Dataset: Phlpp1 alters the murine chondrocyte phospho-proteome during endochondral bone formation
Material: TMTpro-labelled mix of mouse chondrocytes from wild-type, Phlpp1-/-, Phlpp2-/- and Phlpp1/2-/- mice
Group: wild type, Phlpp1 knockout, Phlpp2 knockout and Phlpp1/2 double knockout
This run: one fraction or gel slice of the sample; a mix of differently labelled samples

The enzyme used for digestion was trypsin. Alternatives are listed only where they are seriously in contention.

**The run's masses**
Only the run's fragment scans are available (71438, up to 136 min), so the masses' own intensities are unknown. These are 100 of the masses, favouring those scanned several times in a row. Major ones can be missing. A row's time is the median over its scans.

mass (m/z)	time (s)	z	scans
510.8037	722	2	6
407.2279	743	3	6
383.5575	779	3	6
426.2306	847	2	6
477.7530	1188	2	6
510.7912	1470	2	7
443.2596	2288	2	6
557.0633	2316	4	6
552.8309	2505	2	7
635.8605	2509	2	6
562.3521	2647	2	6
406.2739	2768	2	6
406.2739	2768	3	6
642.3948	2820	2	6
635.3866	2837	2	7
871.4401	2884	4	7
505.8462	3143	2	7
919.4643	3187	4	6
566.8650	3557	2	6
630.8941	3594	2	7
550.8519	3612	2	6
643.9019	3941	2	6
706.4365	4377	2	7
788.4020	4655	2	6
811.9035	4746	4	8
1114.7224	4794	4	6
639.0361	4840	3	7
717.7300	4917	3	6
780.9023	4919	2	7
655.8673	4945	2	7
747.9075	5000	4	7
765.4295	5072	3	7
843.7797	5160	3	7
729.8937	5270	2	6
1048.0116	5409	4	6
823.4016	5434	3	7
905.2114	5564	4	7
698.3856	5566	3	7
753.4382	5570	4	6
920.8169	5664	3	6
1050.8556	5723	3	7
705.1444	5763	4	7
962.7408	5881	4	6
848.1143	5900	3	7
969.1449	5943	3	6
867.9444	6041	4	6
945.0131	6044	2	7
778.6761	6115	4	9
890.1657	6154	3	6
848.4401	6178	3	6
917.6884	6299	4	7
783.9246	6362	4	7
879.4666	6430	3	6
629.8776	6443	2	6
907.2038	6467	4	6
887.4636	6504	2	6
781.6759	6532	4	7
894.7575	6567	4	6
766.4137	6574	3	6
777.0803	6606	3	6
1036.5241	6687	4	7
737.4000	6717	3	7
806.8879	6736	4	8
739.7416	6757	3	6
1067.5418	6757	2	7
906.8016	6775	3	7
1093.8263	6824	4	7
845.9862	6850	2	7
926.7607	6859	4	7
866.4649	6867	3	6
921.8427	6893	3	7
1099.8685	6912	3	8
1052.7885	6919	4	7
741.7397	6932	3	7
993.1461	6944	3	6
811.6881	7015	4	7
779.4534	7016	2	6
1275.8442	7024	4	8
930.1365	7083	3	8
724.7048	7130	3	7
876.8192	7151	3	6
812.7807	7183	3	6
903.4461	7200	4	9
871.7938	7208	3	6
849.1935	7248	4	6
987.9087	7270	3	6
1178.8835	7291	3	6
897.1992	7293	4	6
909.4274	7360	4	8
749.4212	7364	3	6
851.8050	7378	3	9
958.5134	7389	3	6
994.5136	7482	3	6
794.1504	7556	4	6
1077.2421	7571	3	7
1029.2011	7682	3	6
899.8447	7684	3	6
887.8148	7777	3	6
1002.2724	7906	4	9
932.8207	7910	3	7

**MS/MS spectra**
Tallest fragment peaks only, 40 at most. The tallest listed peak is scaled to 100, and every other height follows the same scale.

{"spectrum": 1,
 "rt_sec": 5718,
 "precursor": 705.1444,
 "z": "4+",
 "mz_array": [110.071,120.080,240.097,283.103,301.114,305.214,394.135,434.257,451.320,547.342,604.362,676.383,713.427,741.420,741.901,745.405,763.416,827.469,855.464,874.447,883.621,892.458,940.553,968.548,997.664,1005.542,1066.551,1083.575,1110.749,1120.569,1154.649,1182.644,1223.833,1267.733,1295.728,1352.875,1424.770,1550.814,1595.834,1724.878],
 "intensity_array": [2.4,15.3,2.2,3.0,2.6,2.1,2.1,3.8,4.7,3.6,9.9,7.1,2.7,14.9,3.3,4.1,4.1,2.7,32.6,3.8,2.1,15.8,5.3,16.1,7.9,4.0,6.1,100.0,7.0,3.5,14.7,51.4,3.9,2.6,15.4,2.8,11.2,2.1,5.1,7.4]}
Sequence: [TMTpro]-EIESEIDSEEELINK[TMTpro]K[TMTpro]
P(correct): 0.99
Protein: DNA replication licensing factor MCM6 (Mcm6, P97311)
Peak labels:
y1: 451.320
y2: 883.621
y3: 997.664
y4: 1110.749
y5: 1223.833
y6: 1352.875
b1: 434.257
b2: 547.342
b3: 676.383
b4: 763.416
b5: 892.458
b6: 1005.542
b7: 1120.569
b4-H2O: 745.405
b5-H2O: 874.447
cleaved tag: 305.214

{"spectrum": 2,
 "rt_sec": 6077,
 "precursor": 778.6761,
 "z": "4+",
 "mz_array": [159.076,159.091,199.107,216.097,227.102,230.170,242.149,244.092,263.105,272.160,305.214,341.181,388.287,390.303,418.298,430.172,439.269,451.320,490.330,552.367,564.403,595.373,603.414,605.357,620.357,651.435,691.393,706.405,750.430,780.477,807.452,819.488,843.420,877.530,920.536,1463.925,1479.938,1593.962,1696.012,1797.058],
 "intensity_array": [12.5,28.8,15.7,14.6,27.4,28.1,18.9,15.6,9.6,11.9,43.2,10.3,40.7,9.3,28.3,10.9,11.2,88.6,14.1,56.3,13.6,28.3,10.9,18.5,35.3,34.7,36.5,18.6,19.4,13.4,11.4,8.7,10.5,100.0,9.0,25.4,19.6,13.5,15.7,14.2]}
Sequence: SALQSINEWASQTTDGK[TMTpro]LPEVTK[TMTpro]
P(correct): 0.99
Protein: Serpin H1 (Serpinh1, P19324)
Peak labels:
y1: 451.320
y2: 552.367
y3: 651.435
y4: 780.477
y5: 877.530
y5²⁺: 439.269
y8: 1479.938
y10: 1696.012
y11: 1797.058
b2: 159.076
b3: 272.160
b8: 843.420
internal PE-CO: 199.107
internal QS: 216.097
internal PE: 227.102
internal LQ: 242.149
internal NE: 244.092
internal NEW: 430.172
internal GK[TMTpro]: 490.330
internal GK[TMTpro]L: 603.414
internal DGK[TMTpro]: 605.357
internal TDGK[TMTpro]: 706.405
imm. W: 159.091
cleaved tag: 305.214

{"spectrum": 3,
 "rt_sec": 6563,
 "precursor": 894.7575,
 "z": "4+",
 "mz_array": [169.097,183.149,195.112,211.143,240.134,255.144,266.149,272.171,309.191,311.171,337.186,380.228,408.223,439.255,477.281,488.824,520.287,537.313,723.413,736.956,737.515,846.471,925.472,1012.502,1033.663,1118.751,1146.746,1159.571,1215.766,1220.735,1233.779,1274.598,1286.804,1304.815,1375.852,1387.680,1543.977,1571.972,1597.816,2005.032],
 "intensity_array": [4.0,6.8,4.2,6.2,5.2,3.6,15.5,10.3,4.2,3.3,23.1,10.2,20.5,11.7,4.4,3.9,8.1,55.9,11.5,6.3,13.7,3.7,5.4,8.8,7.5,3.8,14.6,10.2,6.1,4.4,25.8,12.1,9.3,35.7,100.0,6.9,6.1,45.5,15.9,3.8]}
Sequence: [TMTpro]-K[TMTpro]PAAGLSAAPVPPAAAPLLDFSSDSVPPAPR
P(correct): 0.99
Protein: Reticulon-4 (Rtn4, Q99P72)
Peak labels:
y2: 272.171
y5: 537.313
y7: 723.413
y9: 925.472
y10: 1012.502
y11: 1159.571
y12: 1274.598
y13: 1387.680
y15: 1597.816
y20: 2005.032
b1: 737.515
b4²⁺: 488.824
b5: 1033.663
b6: 1146.746
b7: 1233.779
b8: 1304.815
b9: 1375.852
b10²⁺: 736.956
b11: 1571.972
y2-NH3: 255.144
y5-NH3: 520.287
b7-H2O: 1215.766
b8-H2O: 1286.804
a6: 1118.751
a11: 1543.977
internal PA: 169.097
internal PL-CO: 183.149
internal PP: 195.112
internal PL: 211.143
internal PAA: 240.134
internal PPA: 266.149
internal PAAA: 311.171
internal PPAA: 337.186
internal PPAAA: 408.223
internal PLLD: 439.255

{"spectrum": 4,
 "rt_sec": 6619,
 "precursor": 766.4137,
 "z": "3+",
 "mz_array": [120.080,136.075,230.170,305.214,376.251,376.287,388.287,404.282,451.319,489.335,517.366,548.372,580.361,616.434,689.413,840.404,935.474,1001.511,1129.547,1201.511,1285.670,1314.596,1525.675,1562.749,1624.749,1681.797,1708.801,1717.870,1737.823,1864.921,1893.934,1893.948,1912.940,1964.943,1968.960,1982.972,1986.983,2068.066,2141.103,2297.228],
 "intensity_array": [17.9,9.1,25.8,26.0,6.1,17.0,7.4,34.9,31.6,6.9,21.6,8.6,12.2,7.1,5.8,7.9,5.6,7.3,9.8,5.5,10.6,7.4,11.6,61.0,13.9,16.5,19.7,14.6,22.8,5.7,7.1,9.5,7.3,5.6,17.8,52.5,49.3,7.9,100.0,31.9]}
Sequence: [TMTpro]-VLVGANFEEVAFDEK[TMTpro] plus a sodium ion in place of a proton (+21.982 Da), site not determined
P(correct): 0.90
Protein: Protein disulfide-isomerase (P4hb, P09103)
Peak labels:
y1: 451.319
y2: 580.361
y12: 1681.797
y14: 1893.948
b1: 404.282
b2: 517.366
b3: 616.434
b9: 1285.670
b13: 1717.870
a1: 376.287
precursor: 2297.228
imm. F: 120.080
cleaved tag: 305.214

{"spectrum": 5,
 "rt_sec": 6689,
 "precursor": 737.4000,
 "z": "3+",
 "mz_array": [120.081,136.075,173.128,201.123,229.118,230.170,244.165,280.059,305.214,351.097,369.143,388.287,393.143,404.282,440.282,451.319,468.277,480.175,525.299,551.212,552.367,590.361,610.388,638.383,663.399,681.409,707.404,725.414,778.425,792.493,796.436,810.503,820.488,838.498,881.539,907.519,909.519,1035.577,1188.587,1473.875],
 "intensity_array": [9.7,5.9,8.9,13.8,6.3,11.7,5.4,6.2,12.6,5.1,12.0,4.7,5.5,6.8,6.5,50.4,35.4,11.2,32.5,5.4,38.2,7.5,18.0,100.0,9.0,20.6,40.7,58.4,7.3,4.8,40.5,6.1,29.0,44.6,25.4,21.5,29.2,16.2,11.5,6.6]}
Sequence: [TMTpro]-YGISLC[Trioxidation]QAILDETK[TMTpro]
P(correct): 0.85
Protein: Annexin A1 (Anxa1, P10107)
Peak labels:
y1: 451.319
y2: 552.367
y3: 681.409
y4: 796.436
y5: 909.519
b1: 468.277
b2: 525.299
b3: 638.383
b4: 725.414
b5: 838.498
b8: 1188.587
y3-H2O: 663.399
y4-H2O: 778.425
b4-H2O: 707.404
b5-H2O: 820.488
a1: 440.282
a3: 610.388
a5: 810.503
internal IS-CO: 173.128
internal IS: 201.123
internal LD: 229.118
internal C[Trioxidation]Q: 280.059
internal C[Trioxidation]QA: 351.097
internal LC[Trioxidation]Q: 393.143
internal SLC[Trioxidation]Q: 480.175
imm. Y: 136.075
cleaved tag: 305.214

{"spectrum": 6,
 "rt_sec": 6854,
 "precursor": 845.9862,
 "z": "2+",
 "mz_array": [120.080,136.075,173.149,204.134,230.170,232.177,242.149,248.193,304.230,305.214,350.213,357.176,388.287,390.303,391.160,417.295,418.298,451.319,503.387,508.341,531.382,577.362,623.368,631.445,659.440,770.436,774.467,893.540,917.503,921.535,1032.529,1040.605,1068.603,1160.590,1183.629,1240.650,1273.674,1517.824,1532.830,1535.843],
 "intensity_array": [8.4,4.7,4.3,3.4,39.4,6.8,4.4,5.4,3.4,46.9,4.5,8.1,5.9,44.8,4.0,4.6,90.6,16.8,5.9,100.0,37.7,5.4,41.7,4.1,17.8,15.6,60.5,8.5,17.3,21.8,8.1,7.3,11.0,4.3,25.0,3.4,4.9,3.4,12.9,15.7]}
Sequence: [TMTpro]-LLQDFFN[Deamidated]GK[TMTpro]
P(correct): 0.99
Protein: Heat shock cognate 71 kDa protein (Hspa8, P63017) (or a close relative)
Peak labels:
y1: 451.319
y2: 508.341
y3: 623.368
y4: 770.436
y5: 917.503
y6: 1032.529
y7: 1160.590
y8: 1273.674
b1: 418.298
b2: 531.382
b3: 659.440
b4: 774.467
b5: 921.535
b6: 1068.603
b7: 1183.629
b8: 1240.650
a1: 390.303
a2: 503.387
a3: 631.445
a5: 893.540
a6: 1040.605
internal LQ: 242.149
internal LQD: 357.176
internal QDF: 391.160
imm. F: 120.080
cleaved tag: 305.214

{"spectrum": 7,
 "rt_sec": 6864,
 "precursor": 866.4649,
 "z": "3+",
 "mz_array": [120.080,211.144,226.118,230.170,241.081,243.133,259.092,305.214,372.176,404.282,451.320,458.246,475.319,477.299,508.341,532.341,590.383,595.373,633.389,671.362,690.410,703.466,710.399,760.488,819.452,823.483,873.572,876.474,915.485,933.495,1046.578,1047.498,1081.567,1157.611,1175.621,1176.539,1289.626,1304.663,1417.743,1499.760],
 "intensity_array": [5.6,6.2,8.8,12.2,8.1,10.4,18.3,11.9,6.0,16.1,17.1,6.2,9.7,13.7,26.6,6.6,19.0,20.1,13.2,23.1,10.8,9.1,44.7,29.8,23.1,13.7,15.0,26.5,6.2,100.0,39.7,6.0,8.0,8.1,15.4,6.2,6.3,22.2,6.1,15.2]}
Sequence: [TMTpro]-VAGTGEGGLEELVEELN[Deamidated]SGK[TMTpro]
P(correct): 0.99
Protein: Drebrin-like protein (Dbnl, Q62418)
Peak labels:
y1: 451.320
y2: 508.341
y3: 595.373
y4: 710.399
y5: 823.483
y7: 1081.567
b1: 404.282
b2: 475.319
b3: 532.341
b4: 633.389
b5: 690.410
b6: 819.452
b7: 876.474
b8: 933.495
b9: 1046.578
b10: 1175.621
b11: 1304.663
b12: 1417.743
b8-H2O: 915.485
b10-H2O: 1157.611
internal EE-H2O: 241.081
internal LE: 243.133
internal EE: 259.092
internal LEE: 372.176
cleaved tag: 305.214

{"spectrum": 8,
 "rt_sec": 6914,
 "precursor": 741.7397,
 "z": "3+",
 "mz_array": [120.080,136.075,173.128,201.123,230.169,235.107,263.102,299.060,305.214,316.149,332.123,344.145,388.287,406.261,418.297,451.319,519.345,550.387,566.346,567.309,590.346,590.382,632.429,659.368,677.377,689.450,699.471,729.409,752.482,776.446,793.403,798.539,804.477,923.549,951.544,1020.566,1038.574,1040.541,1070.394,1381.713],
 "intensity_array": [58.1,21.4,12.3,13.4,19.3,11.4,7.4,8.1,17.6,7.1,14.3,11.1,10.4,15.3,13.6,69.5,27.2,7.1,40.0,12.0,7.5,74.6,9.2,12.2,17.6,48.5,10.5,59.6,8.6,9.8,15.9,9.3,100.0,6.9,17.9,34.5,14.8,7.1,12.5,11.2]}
Sequence: [TMTpro]-TIAVDFSLDDIYDK[TMTpro]
P(correct): 0.99
Protein: Very-long-chain 3-oxoacyl-CoA reductase (Hsd17b12, O70503)
Peak labels:
y1: 451.319
y2: 566.346
y3: 729.409
b1: 406.261
b2: 519.345
b3: 590.382
b4: 689.450
b5: 804.477
b6: 951.544
b7: 1038.574
b10: 1381.713
b7-H2O: 1020.566
a6: 923.549
internal SL-CO: 173.128
internal SL: 201.123
internal FS: 235.107
internal DF: 263.102
internal SLD: 316.149
internal LDD: 344.145
imm. F: 120.080
imm. Y: 136.075
cleaved tag: 305.214

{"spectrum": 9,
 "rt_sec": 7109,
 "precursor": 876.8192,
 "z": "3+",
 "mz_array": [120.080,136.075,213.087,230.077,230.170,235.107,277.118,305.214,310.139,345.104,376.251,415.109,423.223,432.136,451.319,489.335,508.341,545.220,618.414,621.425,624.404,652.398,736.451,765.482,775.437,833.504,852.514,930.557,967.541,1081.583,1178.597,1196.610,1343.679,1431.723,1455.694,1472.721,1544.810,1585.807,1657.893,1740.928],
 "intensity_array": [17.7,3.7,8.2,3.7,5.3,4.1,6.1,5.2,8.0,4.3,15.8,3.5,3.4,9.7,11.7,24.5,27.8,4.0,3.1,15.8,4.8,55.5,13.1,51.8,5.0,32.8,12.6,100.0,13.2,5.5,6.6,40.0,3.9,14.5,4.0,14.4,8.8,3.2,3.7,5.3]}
Sequence: [TMTpro]-ALYLSDNDFEILPPDIGK[TMTpro]
P(correct): 0.99
Protein: Ras suppressor protein 1 (Rsu1, Q01730)
Peak labels:
y1: 451.319
y2: 508.341
y3: 621.425
y4: 736.451
y5: 833.504
y6: 930.557
b1: 376.251
b2: 489.335
b3: 652.398
b4: 765.482
b5: 852.514
b6: 967.541
b7: 1081.583
b8: 1196.610
b9: 1343.679
b10: 1472.721
b11: 1585.807
b8-H2O: 1178.597
b10-NH3: 1455.694
a3: 624.404
internal PD: 213.087
internal DN: 230.077
internal FE: 277.118
internal PPD: 310.139
internal DND: 345.104
internal LPPD: 423.223
internal SDND: 432.136
imm. F: 120.080
imm. Y: 136.075
cleaved tag: 305.214

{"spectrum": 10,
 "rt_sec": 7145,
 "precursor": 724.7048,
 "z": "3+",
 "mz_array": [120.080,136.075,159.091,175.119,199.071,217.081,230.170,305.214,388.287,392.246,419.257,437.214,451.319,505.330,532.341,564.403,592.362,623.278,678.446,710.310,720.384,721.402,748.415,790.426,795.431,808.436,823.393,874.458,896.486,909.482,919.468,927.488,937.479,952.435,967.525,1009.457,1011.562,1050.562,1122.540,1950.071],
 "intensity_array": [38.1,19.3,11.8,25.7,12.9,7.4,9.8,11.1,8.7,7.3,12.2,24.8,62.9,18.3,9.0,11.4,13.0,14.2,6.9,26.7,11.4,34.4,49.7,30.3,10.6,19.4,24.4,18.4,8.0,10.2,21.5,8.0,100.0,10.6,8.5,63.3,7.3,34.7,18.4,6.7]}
Sequence: [TMTpro]-SLSESELIGELSADFDR
P(correct): 0.99
Protein: Calpastatin (Cast, P51125)
Peak labels:
y1: 175.119
y3: 437.214
y5: 623.278
y6: 710.310
y7: 823.393
y8: 952.435
y9: 1009.457
y10: 1122.540
b1: 392.246
b2: 505.330
b3: 592.362
b4: 721.402
b5: 808.436
b6: 937.479
b7: 1050.562
b5-H2O: 790.426
b6-H2O: 919.468
a6: 909.482
internal SE-H2O: 199.071
internal SE: 217.081
imm. F: 120.080
cleaved tag: 305.214

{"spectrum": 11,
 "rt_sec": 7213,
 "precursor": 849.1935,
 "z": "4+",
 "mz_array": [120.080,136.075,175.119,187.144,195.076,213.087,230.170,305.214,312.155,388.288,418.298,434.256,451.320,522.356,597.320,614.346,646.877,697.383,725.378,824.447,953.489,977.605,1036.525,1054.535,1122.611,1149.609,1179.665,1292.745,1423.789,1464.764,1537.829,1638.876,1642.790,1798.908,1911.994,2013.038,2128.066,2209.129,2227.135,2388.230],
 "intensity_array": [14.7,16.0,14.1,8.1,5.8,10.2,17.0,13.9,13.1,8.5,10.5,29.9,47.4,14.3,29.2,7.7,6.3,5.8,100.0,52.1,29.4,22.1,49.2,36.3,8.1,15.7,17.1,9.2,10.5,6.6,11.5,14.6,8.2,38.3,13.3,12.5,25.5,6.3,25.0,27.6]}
Sequence: [TMTpro]-EYQVETIVDTLC[Carbamidomethyl]TNMLSDK[TMTpro]EQLR
P(correct): 0.99
Protein: Cullin-associated NEDD8-dissociated protein 1 (Cand1, Q6ZQ38)
Peak labels:
y1: 175.119
y5: 977.605
y7: 1179.665
y8: 1292.745
y8²⁺: 646.877
y9: 1423.789
y10: 1537.829
y11: 1638.876
y12: 1798.908
y13: 1911.994
y14: 2013.038
y15: 2128.066
y16: 2227.135
b1: 434.256
b2: 597.320
b3: 725.378
b4: 824.447
b5: 953.489
b6: 1054.535
y16-H2O: 2209.129
b6-H2O: 1036.525
b7-H2O: 1149.609
b10-H2O: 1464.764
a3: 697.383
imm. Y: 136.075
cleaved tag: 305.214

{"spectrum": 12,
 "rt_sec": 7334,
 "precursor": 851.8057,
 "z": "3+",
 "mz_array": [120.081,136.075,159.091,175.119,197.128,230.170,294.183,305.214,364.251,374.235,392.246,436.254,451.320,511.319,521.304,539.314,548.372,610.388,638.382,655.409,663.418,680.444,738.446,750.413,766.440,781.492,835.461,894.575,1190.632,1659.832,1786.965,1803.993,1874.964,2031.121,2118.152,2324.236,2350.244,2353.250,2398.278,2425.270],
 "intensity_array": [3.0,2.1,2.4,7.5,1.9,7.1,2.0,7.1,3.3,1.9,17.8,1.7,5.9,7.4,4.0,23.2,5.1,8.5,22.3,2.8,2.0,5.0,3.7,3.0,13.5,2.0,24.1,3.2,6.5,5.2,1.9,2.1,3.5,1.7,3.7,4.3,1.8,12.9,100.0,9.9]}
Sequence: [TMTpro]-MSVQPTVSLGGFEITPPVVLR, carrying a sodium ion in place of a proton (+21.982 Da) at an undetermined site
P(correct): 0.40
Protein: Nucleophosmin (Npm1, Q61937), if the peptide is right
Peak labels:
y1: 175.119
y6: 680.444
y7: 781.492
y8: 894.575
y17: 1803.993
y19: 2031.121
y20: 2118.152
b1: 436.254
b4: 750.413
b13: 1659.832
y6-NH3: 663.418
y17-NH3: 1786.965
imm. F: 120.081
cleaved tag: 305.214

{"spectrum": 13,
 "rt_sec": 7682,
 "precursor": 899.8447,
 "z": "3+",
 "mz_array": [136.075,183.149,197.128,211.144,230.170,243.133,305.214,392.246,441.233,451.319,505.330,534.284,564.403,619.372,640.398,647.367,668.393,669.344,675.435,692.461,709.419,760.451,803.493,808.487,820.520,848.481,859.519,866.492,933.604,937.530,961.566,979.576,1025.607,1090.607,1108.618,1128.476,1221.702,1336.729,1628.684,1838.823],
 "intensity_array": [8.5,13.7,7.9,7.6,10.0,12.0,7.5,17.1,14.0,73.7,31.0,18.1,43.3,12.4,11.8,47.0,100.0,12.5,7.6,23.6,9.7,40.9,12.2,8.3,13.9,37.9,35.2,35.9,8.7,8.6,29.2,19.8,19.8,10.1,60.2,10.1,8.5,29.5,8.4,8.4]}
Sequence: [TMTpro]-SIYPTLEIDIEGELQQLK[TMTpro]
P(correct): 0.99
Protein: Adenylosuccinate synthetase isozyme 2 (Adss2, P46664)
Peak labels:
y1: 451.319
y2: 564.403
y3: 692.461
y4: 820.520
y5: 933.604
b1: 392.246
b2: 505.330
b3: 668.393
b5: 866.492
b6: 979.576
b7: 1108.618
b8: 1221.702
b9: 1336.729
y3-NH3: 675.435
y4-NH3: 803.493
b5-H2O: 848.481
b6-H2O: 961.566
b7-H2O: 1090.607
a3: 640.398
internal LE: 243.133
internal PTLE: 441.233
internal PTLEID: 669.344
imm. Y: 136.075
cleaved tag: 305.214

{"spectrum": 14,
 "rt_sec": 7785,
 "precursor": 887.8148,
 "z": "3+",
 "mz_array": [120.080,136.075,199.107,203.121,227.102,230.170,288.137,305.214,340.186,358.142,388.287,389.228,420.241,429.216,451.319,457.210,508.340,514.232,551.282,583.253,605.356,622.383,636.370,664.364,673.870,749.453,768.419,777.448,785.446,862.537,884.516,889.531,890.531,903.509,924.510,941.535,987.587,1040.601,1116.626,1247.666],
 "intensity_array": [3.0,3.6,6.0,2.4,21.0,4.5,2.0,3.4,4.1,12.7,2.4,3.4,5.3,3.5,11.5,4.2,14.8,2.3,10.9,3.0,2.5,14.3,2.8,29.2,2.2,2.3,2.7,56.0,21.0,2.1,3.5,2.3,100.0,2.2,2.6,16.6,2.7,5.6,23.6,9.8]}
Sequence: [TMTpro]-DMIILPEMVGSMVGVYNGK[TMTpro]
P(correct): 0.99
Protein: Small ribosomal subunit protein uS19 (Rps15, P62843)
Peak labels:
y1: 451.319
y2: 508.340
y3: 622.383
y4: 785.446
y5: 884.516
y6: 941.535
y7: 1040.601
b1: 420.241
b2: 551.282
b3: 664.364
b4: 777.448
b5: 890.531
b6: 987.587
b7: 1116.626
b8: 1247.666
y3-NH3: 605.356
y4-NH3: 768.419
y6-NH3: 924.510
a3: 636.370
a4: 749.453
a5: 862.537
internal PE-CO: 199.107
internal PE: 227.102
internal MVG: 288.137
internal LPE: 340.186
internal PEM: 358.142
internal PEMV: 457.210
internal PEMVG: 514.232
imm. Y: 136.075
cleaved tag: 305.214

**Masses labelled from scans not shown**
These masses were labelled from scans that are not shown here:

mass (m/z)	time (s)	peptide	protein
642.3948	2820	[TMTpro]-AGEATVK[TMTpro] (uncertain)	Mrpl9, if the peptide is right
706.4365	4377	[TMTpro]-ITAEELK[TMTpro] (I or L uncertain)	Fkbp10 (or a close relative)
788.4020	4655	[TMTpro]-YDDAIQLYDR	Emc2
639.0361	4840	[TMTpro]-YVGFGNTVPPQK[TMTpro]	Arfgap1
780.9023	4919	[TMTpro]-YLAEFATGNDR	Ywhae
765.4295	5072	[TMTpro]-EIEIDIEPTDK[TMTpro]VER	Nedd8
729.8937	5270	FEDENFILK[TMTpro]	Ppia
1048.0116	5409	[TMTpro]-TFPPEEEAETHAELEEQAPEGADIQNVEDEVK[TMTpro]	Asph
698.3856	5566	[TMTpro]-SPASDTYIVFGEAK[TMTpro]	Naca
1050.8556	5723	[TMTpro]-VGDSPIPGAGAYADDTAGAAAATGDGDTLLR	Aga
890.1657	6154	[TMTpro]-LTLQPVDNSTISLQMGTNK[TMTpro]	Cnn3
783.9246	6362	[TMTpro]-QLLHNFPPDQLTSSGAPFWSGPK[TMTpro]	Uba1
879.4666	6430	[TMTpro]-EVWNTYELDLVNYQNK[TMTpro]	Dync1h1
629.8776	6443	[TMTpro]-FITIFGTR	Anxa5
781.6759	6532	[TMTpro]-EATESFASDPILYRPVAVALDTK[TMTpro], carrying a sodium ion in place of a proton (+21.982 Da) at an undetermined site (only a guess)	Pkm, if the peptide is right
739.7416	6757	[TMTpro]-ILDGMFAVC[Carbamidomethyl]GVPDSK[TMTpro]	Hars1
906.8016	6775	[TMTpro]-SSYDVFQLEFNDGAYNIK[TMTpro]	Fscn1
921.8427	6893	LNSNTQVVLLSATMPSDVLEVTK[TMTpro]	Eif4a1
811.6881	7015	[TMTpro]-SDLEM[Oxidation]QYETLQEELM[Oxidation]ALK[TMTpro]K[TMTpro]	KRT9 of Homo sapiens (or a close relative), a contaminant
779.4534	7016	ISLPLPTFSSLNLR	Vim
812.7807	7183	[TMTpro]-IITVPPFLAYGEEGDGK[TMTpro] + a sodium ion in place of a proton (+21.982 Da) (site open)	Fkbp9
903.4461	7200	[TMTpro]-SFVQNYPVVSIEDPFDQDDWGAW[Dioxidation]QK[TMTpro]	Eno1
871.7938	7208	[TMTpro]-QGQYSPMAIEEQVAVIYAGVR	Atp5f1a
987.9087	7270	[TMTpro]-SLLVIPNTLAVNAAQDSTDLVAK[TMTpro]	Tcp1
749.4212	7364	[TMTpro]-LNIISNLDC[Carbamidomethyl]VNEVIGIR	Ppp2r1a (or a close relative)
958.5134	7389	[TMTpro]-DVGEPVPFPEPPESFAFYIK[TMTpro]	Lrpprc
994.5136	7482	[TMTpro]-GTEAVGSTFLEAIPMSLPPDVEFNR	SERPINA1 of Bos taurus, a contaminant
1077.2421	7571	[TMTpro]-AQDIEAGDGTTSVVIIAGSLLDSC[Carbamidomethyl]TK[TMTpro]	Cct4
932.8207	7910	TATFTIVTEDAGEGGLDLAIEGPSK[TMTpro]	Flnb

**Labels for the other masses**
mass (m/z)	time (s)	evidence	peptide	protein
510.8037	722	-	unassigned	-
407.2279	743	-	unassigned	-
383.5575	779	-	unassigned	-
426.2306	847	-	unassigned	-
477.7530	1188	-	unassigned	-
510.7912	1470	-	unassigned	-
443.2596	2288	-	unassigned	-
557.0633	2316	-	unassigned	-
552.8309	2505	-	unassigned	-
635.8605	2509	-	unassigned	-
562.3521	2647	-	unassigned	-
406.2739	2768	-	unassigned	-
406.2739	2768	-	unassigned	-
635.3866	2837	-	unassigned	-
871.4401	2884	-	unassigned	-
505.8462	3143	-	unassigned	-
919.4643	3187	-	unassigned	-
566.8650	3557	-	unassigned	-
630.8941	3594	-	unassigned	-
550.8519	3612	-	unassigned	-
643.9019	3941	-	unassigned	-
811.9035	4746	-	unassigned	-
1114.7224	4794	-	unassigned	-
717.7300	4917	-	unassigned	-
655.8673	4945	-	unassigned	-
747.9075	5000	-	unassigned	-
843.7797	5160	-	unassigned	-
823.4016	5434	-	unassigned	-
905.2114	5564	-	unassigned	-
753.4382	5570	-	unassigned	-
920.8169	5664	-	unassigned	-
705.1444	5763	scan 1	[TMTpro]-EIESEIDSEEELINK[TMTpro]K[TMTpro]	Mcm6
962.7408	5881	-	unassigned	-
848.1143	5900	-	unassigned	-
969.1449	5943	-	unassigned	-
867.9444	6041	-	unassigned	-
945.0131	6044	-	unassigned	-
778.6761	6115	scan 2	SALQSINEWASQTTDGK[TMTpro]LPEVTK[TMTpro]	Serpinh1
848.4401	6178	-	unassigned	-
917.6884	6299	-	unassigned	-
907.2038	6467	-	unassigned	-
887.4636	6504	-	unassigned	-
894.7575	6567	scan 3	[TMTpro]-K[TMTpro]PAAGLSAAPVPPAAAPLLDFSSDSVPPAPR	Rtn4
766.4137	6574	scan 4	[TMTpro]-VLVGANFEEVAFDEK[TMTpro] plus a sodium ion in place of a proton (+21.982 Da), site not determined	P4hb
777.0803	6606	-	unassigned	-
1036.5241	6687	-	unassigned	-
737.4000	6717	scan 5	[TMTpro]-YGISLC[Trioxidation]QAILDETK[TMTpro]	Anxa1
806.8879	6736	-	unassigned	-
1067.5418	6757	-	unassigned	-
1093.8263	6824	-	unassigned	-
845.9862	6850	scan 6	[TMTpro]-LLQDFFN[Deamidated]GK[TMTpro]	Hspa8 (or a close relative)
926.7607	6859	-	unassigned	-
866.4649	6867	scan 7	[TMTpro]-VAGTGEGGLEELVEELN[Deamidated]SGK[TMTpro]	Dbnl
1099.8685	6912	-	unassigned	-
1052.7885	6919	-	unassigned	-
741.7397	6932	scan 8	[TMTpro]-TIAVDFSLDDIYDK[TMTpro]	Hsd17b12
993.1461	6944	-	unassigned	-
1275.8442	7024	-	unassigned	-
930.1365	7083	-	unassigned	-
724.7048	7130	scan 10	[TMTpro]-SLSESELIGELSADFDR	Cast
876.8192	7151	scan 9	[TMTpro]-ALYLSDNDFEILPPDIGK[TMTpro]	Rsu1
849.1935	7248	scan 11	[TMTpro]-EYQVETIVDTLC[Carbamidomethyl]TNMLSDK[TMTpro]EQLR	Cand1
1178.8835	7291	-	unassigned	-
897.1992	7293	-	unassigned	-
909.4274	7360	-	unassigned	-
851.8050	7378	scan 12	[TMTpro]-MSVQPTVSLGGFEITPPVVLR with a sodium ion in place of a proton (+21.982 Da); the site is not settled (only a guess)	Npm1, if the peptide is right
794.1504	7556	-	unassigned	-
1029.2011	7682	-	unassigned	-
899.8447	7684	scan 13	[TMTpro]-SIYPTLEIDIEGELQQLK[TMTpro]	Adss2
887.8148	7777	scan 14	[TMTpro]-DMIILPEMVGSMVGVYNGK[TMTpro]	Rps15
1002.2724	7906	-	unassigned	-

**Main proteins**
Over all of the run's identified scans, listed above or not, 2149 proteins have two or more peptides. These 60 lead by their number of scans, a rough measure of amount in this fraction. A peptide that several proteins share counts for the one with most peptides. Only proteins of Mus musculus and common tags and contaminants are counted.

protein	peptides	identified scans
Protein disulfide-isomerase (P4hb, P09103)	23	142
Elongation factor 1-alpha 1 (Eef1a1, P10126)	25	140
Actin, cytoplasmic 2 (Actg1, P63260) (or a close relative)	20	129
Collagen alpha-3(VI) chain (Col6a3, E9PWQ3)	48	122
AHNAK nucleoprotein (Ahnak, E9Q616)	54	115
Collagen alpha-1(II) chain (Col2a1, P28481)	40	115
Glyceraldehyde-3-phosphate dehydrogenase (Gapdh, P16858)	21	109
Vimentin (Vim, P20152)	26	103
Filamin-B (Flnb, Q80X90)	45	100
Alpha-enolase (Eno1, P17182)	27	99
Nucleolin (Ncl, P09405)	16	98
Keratin, type I cytoskeletal 9 (KRT9, P35527, Homo sapiens), a common contaminant	23	88
Plectin (Plec, Q9QXS1)	46	87
Protein disulfide-isomerase A4 (Pdia4, P08003)	12	87
Heat shock cognate 71 kDa protein (Hspa8, P63017)	23	84
Histone H4 (H4c1, P62806)	8	82
Heat shock protein HSP 90-beta (Hsp90ab1, P11499)	24	77
Endoplasmic reticulum chaperone BiP (Hspa5, P20029)	26	76
Albumin (ALB, P02769, Bos taurus), a common contaminant	24	72
L-lactate dehydrogenase A chain (Ldha, P06151)	14	71
Alpha-actinin-4 (Actn4, P57780)	22	69
Myosin-9 (Myh9, Q8VDD5)	31	68
Serpin H1 (Serpinh1, P19324)	16	66
Talin-1 (Tln1, P26039)	28	65
Cytoplasmic dynein 1 heavy chain 1 (Dync1h1, Q9JHU4)	27	65
Pyruvate kinase PKM (Pkm, P52480)	16	65
Filamin-A (Flna, Q8BTM8)	35	58
Trypsin (P00761, Sus scrofa), a common contaminant	11	58
Histone H2B type 1-C/E/G (H2bc4, Q6ZWY9) (or a close relative)	8	55
Elongation factor 2 (Eef2, P58252)	17	54
Protein disulfide-isomerase A3 (Pdia3, P27773)	19	51
T-complex protein 1 subunit beta (Cct2, P80314)	10	51
Moesin (Msn, P26041)	23	50
Nucleophosmin (Npm1, Q61937)	8	50
Tubulin alpha-1B chain (Tuba1b, P05213) (or a close relative)	12	49
Annexin A5 (Anxa5, P48036)	12	49
Alpha-1-antiproteinase (SERPINA1, P34955, Bos taurus), a common contaminant	11	48
Keratin, type II cytoskeletal 1 (KRT1, P04264, Homo sapiens), a common contaminant	25	45
Fibronectin (Fn1, P11276)	24	45
Ribosome-binding protein 1 (Rrbp1, Q99PL5)	22	45
Dolichyl-diphosphooligosaccharide--protein glycosyltransferase subunit 1 (Rpn1, Q91YQ5)	13	45
Triosephosphate isomerase (Tpi1, P17751)	8	45
Staphylococcal nuclease domain-containing protein 1 (Snd1, Q78PY7)	16	43
ATP synthase F(1) complex subunit alpha, mitochondrial (Atp5f1a, Q03265)	16	43
Eukaryotic translation initiation factor 3 subunit A (Eif3a, P23116)	14	43
Transketolase (Tkt, P40142)	12	43
Peptidyl-prolyl cis-trans isomerase FKBP10 (Fkbp10, Q61576)	17	42
Prelamin-A/C (Lmna, P48678)	15	42
Phosphoglycerate kinase 1 (Pgk1, P09411)	15	42
ATP synthase F(1) complex catalytic subunit beta, mitochondrial (Atp5f1b, P56480)	9	42
UDP-glucose:glycoprotein glucosyltransferase 1 (Uggt1, Q6P5E4)	19	41
Polypyrimidine tract-binding protein 1 (Ptbp1, P17225)	12	41
Stress-70 protein, mitochondrial (Hspa9, P38647)	14	40
T-complex protein 1 subunit alpha (Tcp1, P11983)	10	40
Phosphoglycerate mutase 1 (Pgam1, Q9DBJ1)	8	40
Collagen alpha-1(XI) chain (Col11a1, Q61245)	18	39
60 kDa heat shock protein, mitochondrial (Hspd1, P63038)	14	39
UDP-glucose 6-dehydrogenase (Ugdh, O70475)	9	39
Eukaryotic initiation factor 4A-I (Eif4a1, P60843)	13	38
Endoplasmin (Hsp90b1, P08113)	13	38